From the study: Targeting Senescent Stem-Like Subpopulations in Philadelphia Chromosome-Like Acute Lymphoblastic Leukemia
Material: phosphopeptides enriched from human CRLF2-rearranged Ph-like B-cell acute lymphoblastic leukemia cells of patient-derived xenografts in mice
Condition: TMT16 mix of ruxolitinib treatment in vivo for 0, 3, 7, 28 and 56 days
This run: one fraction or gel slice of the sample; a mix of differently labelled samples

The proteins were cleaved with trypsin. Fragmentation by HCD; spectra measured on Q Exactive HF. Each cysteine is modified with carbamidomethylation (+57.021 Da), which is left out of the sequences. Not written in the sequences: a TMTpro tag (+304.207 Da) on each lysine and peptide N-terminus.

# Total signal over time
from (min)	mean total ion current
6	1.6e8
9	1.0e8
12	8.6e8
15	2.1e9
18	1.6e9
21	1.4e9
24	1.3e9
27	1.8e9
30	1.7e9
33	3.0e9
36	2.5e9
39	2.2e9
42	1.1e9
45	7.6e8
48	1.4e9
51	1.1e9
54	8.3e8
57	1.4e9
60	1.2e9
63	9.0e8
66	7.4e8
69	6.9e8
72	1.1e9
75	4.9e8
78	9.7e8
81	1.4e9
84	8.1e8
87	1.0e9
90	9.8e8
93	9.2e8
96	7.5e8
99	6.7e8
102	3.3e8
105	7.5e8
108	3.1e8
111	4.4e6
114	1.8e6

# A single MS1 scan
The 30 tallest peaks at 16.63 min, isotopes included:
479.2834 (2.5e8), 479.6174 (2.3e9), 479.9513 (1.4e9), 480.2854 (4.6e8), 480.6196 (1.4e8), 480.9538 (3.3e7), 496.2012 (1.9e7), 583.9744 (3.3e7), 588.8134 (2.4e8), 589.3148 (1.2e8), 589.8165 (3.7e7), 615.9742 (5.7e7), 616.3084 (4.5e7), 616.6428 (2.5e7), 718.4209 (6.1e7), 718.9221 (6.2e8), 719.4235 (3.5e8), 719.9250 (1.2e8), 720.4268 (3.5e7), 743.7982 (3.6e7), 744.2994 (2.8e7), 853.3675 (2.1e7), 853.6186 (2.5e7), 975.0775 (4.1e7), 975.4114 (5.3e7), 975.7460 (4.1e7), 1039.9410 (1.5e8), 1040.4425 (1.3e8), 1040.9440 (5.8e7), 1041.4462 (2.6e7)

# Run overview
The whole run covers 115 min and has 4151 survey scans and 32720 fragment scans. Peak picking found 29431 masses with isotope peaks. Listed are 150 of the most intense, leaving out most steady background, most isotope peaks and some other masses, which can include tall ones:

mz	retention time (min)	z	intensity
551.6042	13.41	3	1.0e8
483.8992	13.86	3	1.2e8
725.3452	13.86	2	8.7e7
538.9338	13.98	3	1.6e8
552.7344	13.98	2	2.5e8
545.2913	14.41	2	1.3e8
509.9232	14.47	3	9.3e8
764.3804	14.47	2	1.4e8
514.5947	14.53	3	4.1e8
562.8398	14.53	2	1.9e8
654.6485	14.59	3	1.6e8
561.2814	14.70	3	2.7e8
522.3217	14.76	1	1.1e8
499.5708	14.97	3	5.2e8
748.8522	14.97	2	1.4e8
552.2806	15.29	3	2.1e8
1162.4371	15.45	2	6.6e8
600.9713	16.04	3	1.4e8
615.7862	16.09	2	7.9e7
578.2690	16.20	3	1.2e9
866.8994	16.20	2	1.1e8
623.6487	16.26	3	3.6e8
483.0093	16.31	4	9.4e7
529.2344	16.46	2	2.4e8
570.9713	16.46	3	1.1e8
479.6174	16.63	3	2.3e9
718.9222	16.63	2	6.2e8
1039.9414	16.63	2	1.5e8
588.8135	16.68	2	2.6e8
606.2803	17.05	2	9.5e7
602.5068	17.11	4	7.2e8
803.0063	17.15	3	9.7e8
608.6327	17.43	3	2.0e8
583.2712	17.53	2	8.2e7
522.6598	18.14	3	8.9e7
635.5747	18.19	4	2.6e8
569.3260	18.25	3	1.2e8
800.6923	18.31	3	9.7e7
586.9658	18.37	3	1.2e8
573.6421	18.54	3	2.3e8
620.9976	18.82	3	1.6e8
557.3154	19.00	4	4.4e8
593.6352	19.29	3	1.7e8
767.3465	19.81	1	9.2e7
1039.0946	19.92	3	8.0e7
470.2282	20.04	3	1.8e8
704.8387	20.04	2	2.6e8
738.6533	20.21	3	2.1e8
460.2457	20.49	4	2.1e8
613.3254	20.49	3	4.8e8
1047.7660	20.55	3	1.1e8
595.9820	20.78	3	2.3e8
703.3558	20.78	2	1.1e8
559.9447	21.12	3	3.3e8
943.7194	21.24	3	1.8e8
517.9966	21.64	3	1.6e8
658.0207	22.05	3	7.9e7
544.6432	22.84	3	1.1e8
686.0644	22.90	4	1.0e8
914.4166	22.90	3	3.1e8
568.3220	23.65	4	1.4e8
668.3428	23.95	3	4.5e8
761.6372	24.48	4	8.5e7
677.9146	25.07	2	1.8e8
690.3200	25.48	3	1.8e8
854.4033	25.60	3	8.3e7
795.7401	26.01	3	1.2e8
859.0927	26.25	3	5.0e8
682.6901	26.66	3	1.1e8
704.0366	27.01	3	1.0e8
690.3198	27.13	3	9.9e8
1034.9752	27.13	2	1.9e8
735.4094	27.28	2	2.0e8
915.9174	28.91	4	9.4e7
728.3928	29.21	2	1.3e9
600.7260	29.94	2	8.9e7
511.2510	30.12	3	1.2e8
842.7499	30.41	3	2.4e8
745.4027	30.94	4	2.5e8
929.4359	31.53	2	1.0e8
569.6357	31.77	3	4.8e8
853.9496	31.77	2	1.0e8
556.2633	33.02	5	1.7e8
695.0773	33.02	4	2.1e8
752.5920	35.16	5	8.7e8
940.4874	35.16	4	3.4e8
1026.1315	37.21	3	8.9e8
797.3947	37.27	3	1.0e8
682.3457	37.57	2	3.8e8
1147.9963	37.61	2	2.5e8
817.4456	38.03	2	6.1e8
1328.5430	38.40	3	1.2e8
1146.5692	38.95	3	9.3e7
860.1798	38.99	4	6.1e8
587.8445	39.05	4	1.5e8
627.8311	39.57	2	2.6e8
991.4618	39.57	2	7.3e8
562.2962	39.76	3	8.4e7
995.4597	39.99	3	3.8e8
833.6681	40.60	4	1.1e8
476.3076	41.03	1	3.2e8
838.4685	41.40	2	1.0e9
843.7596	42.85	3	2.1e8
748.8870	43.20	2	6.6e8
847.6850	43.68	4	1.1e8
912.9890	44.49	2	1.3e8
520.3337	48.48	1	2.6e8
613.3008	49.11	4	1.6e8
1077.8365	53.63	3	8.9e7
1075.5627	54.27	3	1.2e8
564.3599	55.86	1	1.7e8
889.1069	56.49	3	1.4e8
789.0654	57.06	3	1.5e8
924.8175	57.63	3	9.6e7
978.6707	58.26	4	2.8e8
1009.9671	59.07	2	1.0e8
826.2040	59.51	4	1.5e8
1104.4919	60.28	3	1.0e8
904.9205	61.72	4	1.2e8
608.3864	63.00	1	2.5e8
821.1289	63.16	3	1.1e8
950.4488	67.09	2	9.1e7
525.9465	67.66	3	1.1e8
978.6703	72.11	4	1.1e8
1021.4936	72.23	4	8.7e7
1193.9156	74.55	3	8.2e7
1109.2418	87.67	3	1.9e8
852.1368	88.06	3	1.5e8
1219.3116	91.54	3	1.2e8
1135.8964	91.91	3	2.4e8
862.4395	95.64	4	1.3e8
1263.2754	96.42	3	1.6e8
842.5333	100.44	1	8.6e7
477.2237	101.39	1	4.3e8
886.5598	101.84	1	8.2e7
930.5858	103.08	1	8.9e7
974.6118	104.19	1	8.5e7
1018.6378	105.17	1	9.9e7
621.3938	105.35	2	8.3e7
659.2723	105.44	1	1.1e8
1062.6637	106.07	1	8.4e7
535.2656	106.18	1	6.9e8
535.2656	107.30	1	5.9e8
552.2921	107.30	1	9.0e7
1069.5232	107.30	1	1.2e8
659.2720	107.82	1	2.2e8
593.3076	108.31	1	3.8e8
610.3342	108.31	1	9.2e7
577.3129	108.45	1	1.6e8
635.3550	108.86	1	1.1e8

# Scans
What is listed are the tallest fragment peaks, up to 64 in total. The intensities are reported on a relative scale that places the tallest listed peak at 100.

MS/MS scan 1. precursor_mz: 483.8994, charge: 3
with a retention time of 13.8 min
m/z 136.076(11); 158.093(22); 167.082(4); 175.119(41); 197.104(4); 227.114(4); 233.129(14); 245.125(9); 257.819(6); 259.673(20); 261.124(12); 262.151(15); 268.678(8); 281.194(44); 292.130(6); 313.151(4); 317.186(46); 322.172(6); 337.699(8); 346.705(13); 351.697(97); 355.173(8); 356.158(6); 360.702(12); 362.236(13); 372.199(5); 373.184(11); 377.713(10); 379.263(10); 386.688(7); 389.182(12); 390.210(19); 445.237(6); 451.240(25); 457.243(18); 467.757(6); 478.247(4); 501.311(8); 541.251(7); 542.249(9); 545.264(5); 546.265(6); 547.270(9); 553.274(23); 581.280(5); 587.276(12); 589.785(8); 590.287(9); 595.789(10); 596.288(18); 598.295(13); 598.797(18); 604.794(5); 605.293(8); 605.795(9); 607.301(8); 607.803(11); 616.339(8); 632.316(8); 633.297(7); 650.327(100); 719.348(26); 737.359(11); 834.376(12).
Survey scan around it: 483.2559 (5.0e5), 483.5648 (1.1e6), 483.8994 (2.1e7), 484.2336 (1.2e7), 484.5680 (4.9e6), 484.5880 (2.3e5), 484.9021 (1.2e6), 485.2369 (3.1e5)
Sequence: GRDS(ph)PYQSR
Reliability: very high
Labelled peaks:
175.119: y1
262.151: y2
390.210: y3
553.274: y4
650.327: y5
362.236: b1
259.673: b2 2+
317.186: b3 2+
158.093: y1-NH3
245.125: y2-NH3
372.199: y3-H2O
373.184: y3-NH3
632.316: y5-H2O
633.297: y5-NH3
719.348: y6-H3PO4
834.376: y7-H3PO4
501.311: b2-NH3
616.339: b3-NH3
351.697: b4-H3PO4 2+
451.240: precursor-H3PO4 3+
233.129: PY-CO internal
261.124: PY internal
292.130: YQ internal
389.182: PYQ internal
136.076: Y immonium

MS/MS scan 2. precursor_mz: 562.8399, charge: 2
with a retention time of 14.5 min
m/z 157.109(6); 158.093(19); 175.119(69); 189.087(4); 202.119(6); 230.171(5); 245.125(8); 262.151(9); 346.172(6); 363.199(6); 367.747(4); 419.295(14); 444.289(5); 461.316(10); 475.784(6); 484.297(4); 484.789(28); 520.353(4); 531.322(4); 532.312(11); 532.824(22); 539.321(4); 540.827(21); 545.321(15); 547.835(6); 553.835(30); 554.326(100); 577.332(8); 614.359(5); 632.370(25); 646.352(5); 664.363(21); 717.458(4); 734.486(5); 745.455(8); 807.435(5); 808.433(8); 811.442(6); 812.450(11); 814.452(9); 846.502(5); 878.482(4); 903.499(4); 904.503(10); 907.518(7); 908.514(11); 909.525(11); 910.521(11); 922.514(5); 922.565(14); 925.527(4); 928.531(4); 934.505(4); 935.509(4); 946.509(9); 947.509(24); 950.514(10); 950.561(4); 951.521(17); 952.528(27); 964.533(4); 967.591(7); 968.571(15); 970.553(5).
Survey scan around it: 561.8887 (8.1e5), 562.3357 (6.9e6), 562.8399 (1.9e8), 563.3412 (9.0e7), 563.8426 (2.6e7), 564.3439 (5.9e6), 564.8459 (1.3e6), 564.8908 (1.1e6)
Sequence: RSTITSR
Reliability: high
Labelled peaks:
175.119: y1
262.151: y2
363.199: y3
577.332: y5
664.363: y6
461.316: b1
950.561: b6
475.784: b6 2+
157.109: y1-H2O
158.093: y1-NH3
245.125: y2-NH3
346.172: y3-NH3
646.352: y6-H2O
531.322: b2-NH3
632.370: b3-NH3
745.455: b4-NH3
846.502: b5-NH3
520.353: a2
922.565: a6
553.835: precursor-H2O 2+
554.326: precursor-NH3 2+
189.087: ST internal

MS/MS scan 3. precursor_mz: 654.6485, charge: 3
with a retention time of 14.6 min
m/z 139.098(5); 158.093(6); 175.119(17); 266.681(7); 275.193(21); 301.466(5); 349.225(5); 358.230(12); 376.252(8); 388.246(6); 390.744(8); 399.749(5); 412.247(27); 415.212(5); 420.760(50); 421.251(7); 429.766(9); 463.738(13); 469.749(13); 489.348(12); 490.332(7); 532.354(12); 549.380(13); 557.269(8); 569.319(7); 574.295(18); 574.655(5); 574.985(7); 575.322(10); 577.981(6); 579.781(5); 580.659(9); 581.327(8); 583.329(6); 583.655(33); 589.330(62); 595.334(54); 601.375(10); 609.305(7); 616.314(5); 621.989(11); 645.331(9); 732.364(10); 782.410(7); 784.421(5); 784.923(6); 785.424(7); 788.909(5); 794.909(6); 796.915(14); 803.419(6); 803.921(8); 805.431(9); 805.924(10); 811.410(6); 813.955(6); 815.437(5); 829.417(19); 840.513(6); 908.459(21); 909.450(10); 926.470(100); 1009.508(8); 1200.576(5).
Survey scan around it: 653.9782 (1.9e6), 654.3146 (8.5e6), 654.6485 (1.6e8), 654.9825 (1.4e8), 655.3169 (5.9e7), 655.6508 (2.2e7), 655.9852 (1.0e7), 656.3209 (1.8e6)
Sequence: ARS(ph)RT(ph)PPSAPSQSR
Reliability: very high
Labelled peaks:
175.119: y1
574.295: y5
645.331: y6
732.364: y7
829.417: y8
415.212: y8 2+
926.470: y9
463.738: y9 2+
376.252: b1
532.354: b2
266.681: b2 2+
158.093: y1-NH3
557.269: y5-NH3
811.410: y8-H2O
908.459: y9-H2O
909.450: y9-NH3
1009.508: y10-H3PO4
601.375: b3-H3PO4
469.749: b5-H3PO4 2+
621.989: precursor-H3PO4 3+

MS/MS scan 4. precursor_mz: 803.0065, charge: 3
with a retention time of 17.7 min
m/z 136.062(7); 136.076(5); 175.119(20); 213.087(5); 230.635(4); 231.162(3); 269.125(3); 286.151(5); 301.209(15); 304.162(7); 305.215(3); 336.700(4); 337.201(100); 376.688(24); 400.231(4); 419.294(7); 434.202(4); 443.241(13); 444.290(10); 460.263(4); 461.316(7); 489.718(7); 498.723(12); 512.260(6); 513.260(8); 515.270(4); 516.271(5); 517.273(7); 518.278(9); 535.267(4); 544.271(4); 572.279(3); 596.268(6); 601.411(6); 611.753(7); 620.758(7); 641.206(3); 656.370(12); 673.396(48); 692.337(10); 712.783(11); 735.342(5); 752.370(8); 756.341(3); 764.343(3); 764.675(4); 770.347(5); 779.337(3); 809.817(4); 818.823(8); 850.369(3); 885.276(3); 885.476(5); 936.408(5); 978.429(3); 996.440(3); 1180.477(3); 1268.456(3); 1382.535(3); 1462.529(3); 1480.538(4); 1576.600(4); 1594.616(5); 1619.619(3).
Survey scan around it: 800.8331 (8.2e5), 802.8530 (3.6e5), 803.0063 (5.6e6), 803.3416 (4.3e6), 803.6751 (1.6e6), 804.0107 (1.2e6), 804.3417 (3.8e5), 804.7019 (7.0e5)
Sequence: RPDPDS(ph)DEDEDYERER
Reliability: very high
Labelled peaks:
175.119: y1
304.162: y2
460.263: y3
230.635: y3 2+
752.370: y5
376.688: y5 2+
434.202: y6 2+
996.440: y7
498.723: y7 2+
620.758: y9 2+
461.316: b1
231.162: b1 2+
673.396: b3
337.201: b3 2+
885.476: b5
443.241: b5 2+
286.151: y2-H2O
572.279: y4-NH3
735.342: y5-NH3
850.369: y6-NH3
978.429: y7-H2O
489.718: y7-H2O 2+
611.753: y9-H2O 2+
712.783: y11-H3PO4 2+
818.823: y13-H3PO4 2+
656.370: b3-NH3
535.267: b7-H3PO4 2+
779.337: b11-H3PO4 2+
770.347: precursor-H3PO4 3+
213.087: PD internal
136.076: Y immonium
305.215: whole tag

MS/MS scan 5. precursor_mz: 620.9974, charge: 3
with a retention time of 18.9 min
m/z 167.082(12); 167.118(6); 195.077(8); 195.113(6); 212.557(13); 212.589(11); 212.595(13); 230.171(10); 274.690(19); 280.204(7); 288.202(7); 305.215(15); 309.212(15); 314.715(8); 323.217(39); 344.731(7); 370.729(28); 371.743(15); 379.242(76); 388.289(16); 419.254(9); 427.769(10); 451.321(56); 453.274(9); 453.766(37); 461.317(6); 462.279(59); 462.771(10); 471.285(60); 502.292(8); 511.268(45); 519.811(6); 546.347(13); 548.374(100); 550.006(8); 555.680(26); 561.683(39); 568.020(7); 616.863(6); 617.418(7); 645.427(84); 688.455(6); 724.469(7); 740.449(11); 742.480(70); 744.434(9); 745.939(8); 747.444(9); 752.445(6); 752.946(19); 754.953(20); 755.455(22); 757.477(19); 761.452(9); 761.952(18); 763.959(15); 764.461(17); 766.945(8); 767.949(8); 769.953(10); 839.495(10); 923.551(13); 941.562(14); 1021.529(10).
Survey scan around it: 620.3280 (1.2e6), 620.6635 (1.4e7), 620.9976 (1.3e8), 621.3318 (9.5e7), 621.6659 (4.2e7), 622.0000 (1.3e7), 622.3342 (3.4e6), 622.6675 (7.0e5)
Sequence: RRAS(ph)PS(ph)PPPK
Reliability: very high
Labelled peaks:
451.321: y1
548.374: y2
274.690: y2 2+
645.427: y3
323.217: y3 2+
742.480: y4
371.743: y4 2+
461.317: b1
617.418: b2
309.212: b2 2+
688.455: b3
344.731: b3 2+
724.469: y4-H2O
757.477: b4-H3PO4
379.242: b4-H3PO4 2+
427.769: b5-H3PO4 2+
1021.529: b6-H3PO4
511.268: b6-H3PO4 2+
167.118: PP-CO internal
195.113: PP internal
305.215: whole tag

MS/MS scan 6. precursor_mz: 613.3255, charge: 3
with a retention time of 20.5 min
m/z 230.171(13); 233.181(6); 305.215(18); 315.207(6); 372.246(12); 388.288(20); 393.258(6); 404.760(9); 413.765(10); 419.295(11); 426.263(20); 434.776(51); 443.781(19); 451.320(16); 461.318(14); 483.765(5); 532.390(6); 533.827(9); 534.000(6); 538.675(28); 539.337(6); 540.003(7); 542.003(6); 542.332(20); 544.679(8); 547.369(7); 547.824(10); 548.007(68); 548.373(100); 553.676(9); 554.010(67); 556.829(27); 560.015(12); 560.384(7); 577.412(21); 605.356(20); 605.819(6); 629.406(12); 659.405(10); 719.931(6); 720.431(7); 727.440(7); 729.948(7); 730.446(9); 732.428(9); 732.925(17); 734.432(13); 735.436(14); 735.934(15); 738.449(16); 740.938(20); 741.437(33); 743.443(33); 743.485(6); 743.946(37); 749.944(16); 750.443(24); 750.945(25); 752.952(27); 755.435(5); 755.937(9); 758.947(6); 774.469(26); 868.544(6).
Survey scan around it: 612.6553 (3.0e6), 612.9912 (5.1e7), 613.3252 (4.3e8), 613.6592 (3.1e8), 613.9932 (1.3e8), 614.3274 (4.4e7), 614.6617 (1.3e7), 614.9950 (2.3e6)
Sequence: RVS(ph)RT(ph)PEPK
Reliability: very high
Labelled peaks:
451.320: y1
548.373: y2
774.469: y4
461.318: b1
560.384: b2
659.405: y3-H2O
629.406: b3-H3PO4
315.207: b3-H3PO4 2+
393.258: b4-H3PO4 2+
483.765: b5-H3PO4 2+
532.390: a2
305.215: whole tag

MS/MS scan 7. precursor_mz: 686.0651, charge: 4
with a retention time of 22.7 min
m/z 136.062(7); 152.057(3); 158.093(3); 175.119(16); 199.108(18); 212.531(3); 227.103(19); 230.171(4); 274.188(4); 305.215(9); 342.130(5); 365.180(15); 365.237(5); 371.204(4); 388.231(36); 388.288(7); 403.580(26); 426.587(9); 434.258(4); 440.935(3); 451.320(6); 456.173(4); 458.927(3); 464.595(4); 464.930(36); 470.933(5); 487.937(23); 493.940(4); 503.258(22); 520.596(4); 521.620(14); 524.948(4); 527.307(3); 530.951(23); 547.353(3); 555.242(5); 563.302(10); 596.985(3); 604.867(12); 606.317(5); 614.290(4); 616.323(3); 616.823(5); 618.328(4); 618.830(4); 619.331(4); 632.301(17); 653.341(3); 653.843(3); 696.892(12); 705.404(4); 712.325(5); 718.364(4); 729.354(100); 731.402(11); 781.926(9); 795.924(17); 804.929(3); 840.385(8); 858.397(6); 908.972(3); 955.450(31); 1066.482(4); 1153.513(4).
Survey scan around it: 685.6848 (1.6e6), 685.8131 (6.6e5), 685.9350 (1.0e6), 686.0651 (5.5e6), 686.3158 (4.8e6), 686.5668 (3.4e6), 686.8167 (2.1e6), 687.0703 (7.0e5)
Sequence: RKAEDS(ph)DS(ph)EPEPEDNVR
Reliability: very high
Labelled peaks:
175.119: y1
274.188: y2
388.231: y3
503.258: y4
632.301: y5
729.354: y6
365.180: y6 2+
858.397: y7
955.450: y8
547.353: b4 2+
365.237: b4 3+
604.867: b5 2+
403.580: b5 3+
158.093: y1-NH3
371.204: y3-NH3
614.290: y5-H2O
712.325: y6-NH3
840.385: y7-H2O
1066.482: y9-H2O
1153.513: y10-H3PO4
696.892: b7-H3PO4 2+
199.108: EP-CO internal
227.103: EP internal
342.130: PED internal
456.173: PEDN internal
555.242: PEDNV internal
305.215: whole tag

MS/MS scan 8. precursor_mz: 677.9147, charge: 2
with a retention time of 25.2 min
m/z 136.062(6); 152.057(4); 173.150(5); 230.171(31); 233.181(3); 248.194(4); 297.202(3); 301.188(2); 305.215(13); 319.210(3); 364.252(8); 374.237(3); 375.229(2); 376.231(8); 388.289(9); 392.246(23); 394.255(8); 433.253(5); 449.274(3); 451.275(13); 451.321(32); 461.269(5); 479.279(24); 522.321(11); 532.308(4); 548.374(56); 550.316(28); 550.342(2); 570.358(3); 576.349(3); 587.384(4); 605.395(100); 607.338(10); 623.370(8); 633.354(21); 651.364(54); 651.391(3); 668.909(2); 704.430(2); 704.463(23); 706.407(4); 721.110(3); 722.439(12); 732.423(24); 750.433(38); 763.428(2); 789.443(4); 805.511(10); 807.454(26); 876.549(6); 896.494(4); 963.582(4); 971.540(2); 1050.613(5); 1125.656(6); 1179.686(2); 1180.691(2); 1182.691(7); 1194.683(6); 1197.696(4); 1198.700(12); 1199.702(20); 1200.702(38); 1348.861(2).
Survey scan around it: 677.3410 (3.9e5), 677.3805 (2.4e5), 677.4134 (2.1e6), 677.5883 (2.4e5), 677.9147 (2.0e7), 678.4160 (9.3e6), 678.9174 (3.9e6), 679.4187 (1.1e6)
Sequence: SSATVGPK
Reliability: very high
Labelled peaks:
451.321: y1
548.374: y2
605.395: y3
704.463: y4
805.511: y5
876.549: y6
963.582: y7
392.246: b1
479.279: b2
550.316: b3
651.364: b4
750.433: b5
807.454: b6
587.384: y3-H2O
394.255: y5-H2O 2+
461.269: b2-H2O
532.308: b3-H2O
633.354: b4-H2O
732.423: b5-H2O
789.443: b6-H2O
364.252: a1
522.321: a3
623.370: a4
722.439: a5
668.909: precursor-H2O 2+
305.215: whole tag

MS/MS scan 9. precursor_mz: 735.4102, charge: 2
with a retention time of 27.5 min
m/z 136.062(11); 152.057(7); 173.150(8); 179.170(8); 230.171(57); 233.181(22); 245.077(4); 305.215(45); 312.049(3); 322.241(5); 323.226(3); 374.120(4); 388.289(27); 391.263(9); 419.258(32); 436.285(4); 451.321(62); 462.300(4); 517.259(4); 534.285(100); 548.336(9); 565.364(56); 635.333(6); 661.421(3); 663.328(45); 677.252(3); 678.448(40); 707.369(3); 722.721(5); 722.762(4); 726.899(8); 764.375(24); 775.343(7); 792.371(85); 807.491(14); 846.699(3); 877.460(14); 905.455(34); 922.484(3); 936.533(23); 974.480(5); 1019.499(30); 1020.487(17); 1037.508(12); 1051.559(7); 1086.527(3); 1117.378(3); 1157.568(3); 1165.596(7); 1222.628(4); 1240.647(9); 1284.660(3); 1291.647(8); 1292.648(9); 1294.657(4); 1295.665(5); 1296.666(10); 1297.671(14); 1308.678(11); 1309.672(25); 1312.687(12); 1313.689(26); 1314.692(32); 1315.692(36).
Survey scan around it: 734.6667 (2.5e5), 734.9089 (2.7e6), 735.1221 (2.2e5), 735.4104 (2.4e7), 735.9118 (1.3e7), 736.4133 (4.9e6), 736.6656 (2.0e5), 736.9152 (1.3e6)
Sequence: NDEELNK
Reliability: very high
Labelled peaks:
451.321: y1
565.364: y2
678.448: y3
807.491: y4
936.533: y5
1051.559: y6
419.258: b1
534.285: b2
663.328: b3
792.371: b4
905.455: b5
1019.499: b6
548.336: y2-NH3
661.421: y3-NH3
517.259: b2-NH3
775.343: b4-NH3
391.263: a1
635.333: a3
764.375: a4
877.460: a5
726.899: precursor-NH3 2+
245.077: DE internal
374.120: DEE internal
305.215: whole tag

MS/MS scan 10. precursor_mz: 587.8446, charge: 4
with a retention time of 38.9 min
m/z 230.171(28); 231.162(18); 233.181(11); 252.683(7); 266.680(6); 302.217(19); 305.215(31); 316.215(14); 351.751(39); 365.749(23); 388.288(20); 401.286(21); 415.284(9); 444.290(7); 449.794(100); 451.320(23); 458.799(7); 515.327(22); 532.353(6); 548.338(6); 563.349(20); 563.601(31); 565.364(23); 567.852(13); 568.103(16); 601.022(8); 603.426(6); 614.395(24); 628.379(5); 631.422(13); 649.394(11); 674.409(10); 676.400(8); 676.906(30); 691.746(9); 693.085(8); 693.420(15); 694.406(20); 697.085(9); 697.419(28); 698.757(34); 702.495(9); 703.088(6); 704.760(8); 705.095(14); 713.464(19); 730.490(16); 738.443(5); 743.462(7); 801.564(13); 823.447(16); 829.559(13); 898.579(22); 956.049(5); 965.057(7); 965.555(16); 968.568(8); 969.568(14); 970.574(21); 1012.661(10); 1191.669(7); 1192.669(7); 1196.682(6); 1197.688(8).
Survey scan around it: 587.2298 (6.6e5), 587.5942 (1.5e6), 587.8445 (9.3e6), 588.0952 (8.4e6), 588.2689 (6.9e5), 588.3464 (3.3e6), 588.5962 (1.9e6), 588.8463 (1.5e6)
Sequence: RAVVVS(ph)PKEENK
Reliability: very high
Labelled peaks:
451.320: y1
565.364: y2
694.406: y3
823.447: y4
628.379: y5 2+
676.906: y6 2+
231.162: b1 2+
532.353: b2
266.680: b2 2+
631.422: b3
316.215: b3 2+
730.490: b4
365.749: b4 2+
829.559: b5
415.284: b5 2+
548.338: y2-NH3
676.400: y3-H2O
515.327: b2-NH3
614.395: b3-NH3
713.464: b4-NH3
898.579: b6-H3PO4
449.794: b6-H3PO4 2+
603.426: a3
702.495: a4
801.564: a5
563.349: precursor-H3PO4 4+
305.215: whole tag
563.601: precursor-H3PO4 4+ 13C

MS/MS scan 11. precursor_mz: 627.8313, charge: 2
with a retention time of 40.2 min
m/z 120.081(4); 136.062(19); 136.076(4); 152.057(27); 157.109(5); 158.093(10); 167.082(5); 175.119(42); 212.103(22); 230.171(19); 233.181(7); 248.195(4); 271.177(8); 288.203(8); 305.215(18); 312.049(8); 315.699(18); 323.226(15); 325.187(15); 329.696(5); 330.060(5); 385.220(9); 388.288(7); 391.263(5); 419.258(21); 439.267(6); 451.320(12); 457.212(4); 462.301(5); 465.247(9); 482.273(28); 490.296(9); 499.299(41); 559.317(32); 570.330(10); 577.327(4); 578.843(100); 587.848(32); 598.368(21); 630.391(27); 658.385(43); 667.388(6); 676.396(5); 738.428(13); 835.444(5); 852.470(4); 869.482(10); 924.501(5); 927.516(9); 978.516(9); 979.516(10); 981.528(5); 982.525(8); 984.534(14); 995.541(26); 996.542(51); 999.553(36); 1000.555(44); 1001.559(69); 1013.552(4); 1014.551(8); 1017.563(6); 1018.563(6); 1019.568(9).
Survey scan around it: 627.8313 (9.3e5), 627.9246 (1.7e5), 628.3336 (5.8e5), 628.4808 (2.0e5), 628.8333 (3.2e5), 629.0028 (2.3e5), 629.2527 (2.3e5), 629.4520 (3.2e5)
Sequence: NAS(ph)VPNLR
Reliability: very high
Labelled peaks:
175.119: y1
288.203: y2
499.299: y4
598.368: y5
419.258: b1
490.296: b2
157.109: y1-H2O
158.093: y1-NH3
271.177: y2-NH3
385.220: y3-NH3
482.273: y4-NH3
667.388: y6-H3PO4
738.428: y7-H3PO4
559.317: b3-H3PO4
658.385: b4-H3PO4
869.482: b6-H3PO4
391.263: a1
462.301: a2
578.843: precursor-H3PO4 2+
325.187: PNL internal
305.215: whole tag

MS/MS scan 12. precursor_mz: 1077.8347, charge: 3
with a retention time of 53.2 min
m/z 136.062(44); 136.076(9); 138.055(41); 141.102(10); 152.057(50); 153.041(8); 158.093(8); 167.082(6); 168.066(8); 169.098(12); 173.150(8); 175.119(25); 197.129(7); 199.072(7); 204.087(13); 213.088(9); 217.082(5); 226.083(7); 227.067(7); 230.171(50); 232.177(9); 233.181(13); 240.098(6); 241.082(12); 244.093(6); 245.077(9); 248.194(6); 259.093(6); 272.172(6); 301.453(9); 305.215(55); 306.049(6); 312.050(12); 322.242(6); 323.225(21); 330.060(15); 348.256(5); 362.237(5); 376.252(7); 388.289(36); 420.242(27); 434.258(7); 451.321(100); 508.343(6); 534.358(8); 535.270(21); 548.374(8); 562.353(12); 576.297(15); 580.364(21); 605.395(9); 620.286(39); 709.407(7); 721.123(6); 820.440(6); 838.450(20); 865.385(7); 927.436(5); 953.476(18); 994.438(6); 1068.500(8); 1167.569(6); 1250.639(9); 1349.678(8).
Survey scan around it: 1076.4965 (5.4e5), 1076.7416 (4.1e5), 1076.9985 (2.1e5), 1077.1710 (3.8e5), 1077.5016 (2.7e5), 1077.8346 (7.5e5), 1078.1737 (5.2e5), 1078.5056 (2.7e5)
Sequence: DDSNEEENKDS(ph)LVDDEEEK
Reliability: very high
Labelled peaks:
451.321: y1
580.364: y2
709.407: y3
838.450: y4
953.476: y5
1068.500: y6
1167.569: y7
420.242: b1
535.270: b2
865.385: b5
994.438: b6
562.353: y2-H2O
820.440: y4-H2O
1349.678: y9-H3PO4
927.436: b11-H3PO4 2+
305.215: whole tag

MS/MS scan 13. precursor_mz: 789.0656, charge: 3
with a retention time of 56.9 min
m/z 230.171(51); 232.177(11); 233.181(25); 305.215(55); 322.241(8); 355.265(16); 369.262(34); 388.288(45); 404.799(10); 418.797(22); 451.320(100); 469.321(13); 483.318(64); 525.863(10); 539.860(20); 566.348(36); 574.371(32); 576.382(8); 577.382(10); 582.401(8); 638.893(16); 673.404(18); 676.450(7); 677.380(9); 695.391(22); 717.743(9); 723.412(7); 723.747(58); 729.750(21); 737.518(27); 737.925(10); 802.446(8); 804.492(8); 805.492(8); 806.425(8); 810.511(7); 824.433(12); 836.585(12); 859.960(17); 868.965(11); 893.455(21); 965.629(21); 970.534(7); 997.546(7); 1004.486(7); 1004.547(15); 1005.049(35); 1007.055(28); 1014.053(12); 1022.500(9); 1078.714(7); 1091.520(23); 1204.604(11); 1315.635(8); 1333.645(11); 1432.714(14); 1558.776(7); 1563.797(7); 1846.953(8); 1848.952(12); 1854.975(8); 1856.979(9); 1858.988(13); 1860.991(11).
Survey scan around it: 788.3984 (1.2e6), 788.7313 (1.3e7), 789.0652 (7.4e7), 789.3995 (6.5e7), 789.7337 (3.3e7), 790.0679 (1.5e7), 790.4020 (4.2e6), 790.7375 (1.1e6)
Sequence: KVELS(ph)ES(ph)EEDK
Reliability: very high
Labelled peaks:
451.320: y1
566.348: y2
695.391: y3
824.433: y4
737.518: b1
369.262: b1 2+
836.585: b2
418.797: b2 2+
965.629: b3
483.318: b3 2+
1078.714: b4
539.860: b4 2+
677.380: y3-H2O
806.425: y4-H2O
893.455: y5-H3PO4
1022.500: y6-H3PO4
574.371: b5-H3PO4 2+
638.893: b6-H3PO4 2+
305.215: whole tag

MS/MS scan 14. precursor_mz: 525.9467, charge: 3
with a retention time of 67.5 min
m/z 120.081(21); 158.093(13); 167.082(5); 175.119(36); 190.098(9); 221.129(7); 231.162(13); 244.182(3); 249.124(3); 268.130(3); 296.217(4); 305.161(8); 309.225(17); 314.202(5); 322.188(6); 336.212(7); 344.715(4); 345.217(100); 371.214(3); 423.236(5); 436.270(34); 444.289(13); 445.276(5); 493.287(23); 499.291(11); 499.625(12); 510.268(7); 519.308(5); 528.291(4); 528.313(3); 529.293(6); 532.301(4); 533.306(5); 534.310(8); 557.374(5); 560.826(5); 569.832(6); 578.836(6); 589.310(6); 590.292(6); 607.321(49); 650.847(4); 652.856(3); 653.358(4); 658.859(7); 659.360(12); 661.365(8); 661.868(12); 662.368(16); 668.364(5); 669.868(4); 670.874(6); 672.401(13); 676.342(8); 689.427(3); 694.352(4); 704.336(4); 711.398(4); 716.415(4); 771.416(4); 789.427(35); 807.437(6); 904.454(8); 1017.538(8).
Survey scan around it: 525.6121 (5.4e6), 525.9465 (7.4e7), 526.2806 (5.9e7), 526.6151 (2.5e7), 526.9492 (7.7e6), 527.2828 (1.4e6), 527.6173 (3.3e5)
Sequence: RIDIS(ph)PSTFR
Reliability: very high
Labelled peaks:
175.119: y1
322.188: y2
423.236: y3
510.268: y4
607.321: y5
231.162: b1 2+
689.427: b3
345.217: b3 2+
158.093: y1-NH3
305.161: y2-NH3
589.310: y5-H2O
590.292: y5-NH3
676.342: y6-H3PO4
789.427: y7-H3PO4
904.454: y8-H3PO4
1017.538: y9-H3PO4
557.374: b2-NH3
672.401: b3-NH3
336.212: b3-H2O 2+
436.270: b5-H3PO4 2+
528.313: b7-H3PO4 2+
578.836: b8-H3PO4 2+
493.287: precursor-H3PO4 3+
221.129: TF-CO internal
249.124: TF internal
120.081: F immonium

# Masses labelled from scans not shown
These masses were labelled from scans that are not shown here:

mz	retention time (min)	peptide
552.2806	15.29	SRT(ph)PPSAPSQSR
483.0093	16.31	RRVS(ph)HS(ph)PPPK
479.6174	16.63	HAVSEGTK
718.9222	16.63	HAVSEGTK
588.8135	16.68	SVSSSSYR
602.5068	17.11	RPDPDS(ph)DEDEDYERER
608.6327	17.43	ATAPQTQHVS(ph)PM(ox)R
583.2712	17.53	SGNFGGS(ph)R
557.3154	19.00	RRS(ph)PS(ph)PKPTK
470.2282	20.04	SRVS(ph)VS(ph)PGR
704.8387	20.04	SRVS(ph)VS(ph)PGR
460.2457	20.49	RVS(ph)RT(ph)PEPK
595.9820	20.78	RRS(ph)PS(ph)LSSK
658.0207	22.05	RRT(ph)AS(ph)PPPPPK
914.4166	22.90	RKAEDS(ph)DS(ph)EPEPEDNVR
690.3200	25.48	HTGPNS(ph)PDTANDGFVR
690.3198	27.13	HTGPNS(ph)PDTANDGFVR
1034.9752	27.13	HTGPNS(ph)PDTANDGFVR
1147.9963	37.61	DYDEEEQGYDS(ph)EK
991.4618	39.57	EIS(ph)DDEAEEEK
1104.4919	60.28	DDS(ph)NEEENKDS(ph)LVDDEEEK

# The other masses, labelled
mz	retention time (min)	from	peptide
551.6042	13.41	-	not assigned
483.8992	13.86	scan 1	GRDS(ph)PYQSR
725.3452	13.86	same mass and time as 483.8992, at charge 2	GRDS(ph)PYQSR
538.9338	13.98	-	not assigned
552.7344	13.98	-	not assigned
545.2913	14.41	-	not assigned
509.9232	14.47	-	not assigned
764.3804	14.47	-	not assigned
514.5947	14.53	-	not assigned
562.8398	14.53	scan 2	RSTITSR
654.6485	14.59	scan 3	ARS(ph)RT(ph)PPSAPSQSR
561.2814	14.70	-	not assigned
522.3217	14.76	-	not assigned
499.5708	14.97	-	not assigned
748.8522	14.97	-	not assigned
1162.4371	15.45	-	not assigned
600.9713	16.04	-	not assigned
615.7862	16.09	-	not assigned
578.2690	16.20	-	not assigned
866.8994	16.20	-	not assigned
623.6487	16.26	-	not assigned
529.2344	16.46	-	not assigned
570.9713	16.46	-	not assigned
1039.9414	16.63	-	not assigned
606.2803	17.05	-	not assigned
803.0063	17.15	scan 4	RPDPDS(ph)DEDEDYERER
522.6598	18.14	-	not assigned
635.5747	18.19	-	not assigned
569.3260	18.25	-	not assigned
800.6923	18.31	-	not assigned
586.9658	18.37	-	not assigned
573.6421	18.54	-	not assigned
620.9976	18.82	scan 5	RRAS(ph)PS(ph)PPPK
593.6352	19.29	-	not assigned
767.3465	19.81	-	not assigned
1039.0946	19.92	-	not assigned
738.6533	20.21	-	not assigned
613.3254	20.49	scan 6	RVS(ph)RT(ph)PEPK
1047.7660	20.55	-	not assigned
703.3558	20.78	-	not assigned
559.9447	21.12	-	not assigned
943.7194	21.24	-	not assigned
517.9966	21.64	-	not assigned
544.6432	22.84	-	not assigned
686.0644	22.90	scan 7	RKAEDS(ph)DS(ph)EPEPEDNVR
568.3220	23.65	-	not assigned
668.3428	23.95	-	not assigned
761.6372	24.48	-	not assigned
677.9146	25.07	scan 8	SSATVGPK
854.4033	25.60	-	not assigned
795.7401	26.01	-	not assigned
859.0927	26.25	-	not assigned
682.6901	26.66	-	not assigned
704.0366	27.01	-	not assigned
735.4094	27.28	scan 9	NDEELNK
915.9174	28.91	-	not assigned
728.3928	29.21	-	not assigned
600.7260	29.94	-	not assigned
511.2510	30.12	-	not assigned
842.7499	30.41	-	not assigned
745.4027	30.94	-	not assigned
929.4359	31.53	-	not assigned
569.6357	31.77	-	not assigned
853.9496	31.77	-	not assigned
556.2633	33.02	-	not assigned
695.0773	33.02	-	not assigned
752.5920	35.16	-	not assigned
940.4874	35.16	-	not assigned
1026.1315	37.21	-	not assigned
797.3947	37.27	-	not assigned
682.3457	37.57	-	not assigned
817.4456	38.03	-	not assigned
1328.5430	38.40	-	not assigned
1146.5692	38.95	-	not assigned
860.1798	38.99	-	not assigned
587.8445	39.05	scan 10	RAVVVS(ph)PKEENK
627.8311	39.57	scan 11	NAS(ph)VPNLR
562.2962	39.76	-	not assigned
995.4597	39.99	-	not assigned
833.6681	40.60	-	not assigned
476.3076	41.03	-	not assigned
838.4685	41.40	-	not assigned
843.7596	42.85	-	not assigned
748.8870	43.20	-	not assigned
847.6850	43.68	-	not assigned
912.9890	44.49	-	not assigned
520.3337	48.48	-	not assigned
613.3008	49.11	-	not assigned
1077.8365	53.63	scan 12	DDSNEEENKDS(ph)LVDDEEEK
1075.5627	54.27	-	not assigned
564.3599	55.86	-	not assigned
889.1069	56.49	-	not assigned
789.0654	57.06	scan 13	KVELS(ph)ES(ph)EEDK
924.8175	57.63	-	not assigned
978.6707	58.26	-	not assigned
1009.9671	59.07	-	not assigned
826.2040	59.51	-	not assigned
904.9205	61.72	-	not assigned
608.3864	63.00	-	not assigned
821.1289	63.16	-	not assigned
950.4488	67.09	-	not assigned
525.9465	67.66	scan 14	RIDIS(ph)PSTFR
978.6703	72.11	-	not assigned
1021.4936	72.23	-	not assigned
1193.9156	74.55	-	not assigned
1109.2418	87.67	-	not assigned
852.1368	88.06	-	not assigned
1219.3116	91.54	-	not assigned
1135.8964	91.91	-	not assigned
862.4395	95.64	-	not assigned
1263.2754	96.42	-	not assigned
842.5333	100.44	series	likely a PEG-type polymer or detergent, in a series with steps of C2H4O
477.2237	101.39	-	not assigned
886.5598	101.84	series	likely a PEG-type polymer or detergent, in a series with steps of C2H4O
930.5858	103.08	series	likely a PEG-type polymer or detergent, in a series with steps of C2H4O
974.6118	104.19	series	likely a PEG-type polymer or detergent, in a series with steps of C2H4O
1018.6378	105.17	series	likely a PEG-type polymer or detergent, in a series with steps of C2H4O
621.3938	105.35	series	likely a PEG-type polymer or detergent, in a series with steps of C2H4O
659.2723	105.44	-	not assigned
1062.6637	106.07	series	likely a PEG-type polymer or detergent, in a series with steps of C2H4O
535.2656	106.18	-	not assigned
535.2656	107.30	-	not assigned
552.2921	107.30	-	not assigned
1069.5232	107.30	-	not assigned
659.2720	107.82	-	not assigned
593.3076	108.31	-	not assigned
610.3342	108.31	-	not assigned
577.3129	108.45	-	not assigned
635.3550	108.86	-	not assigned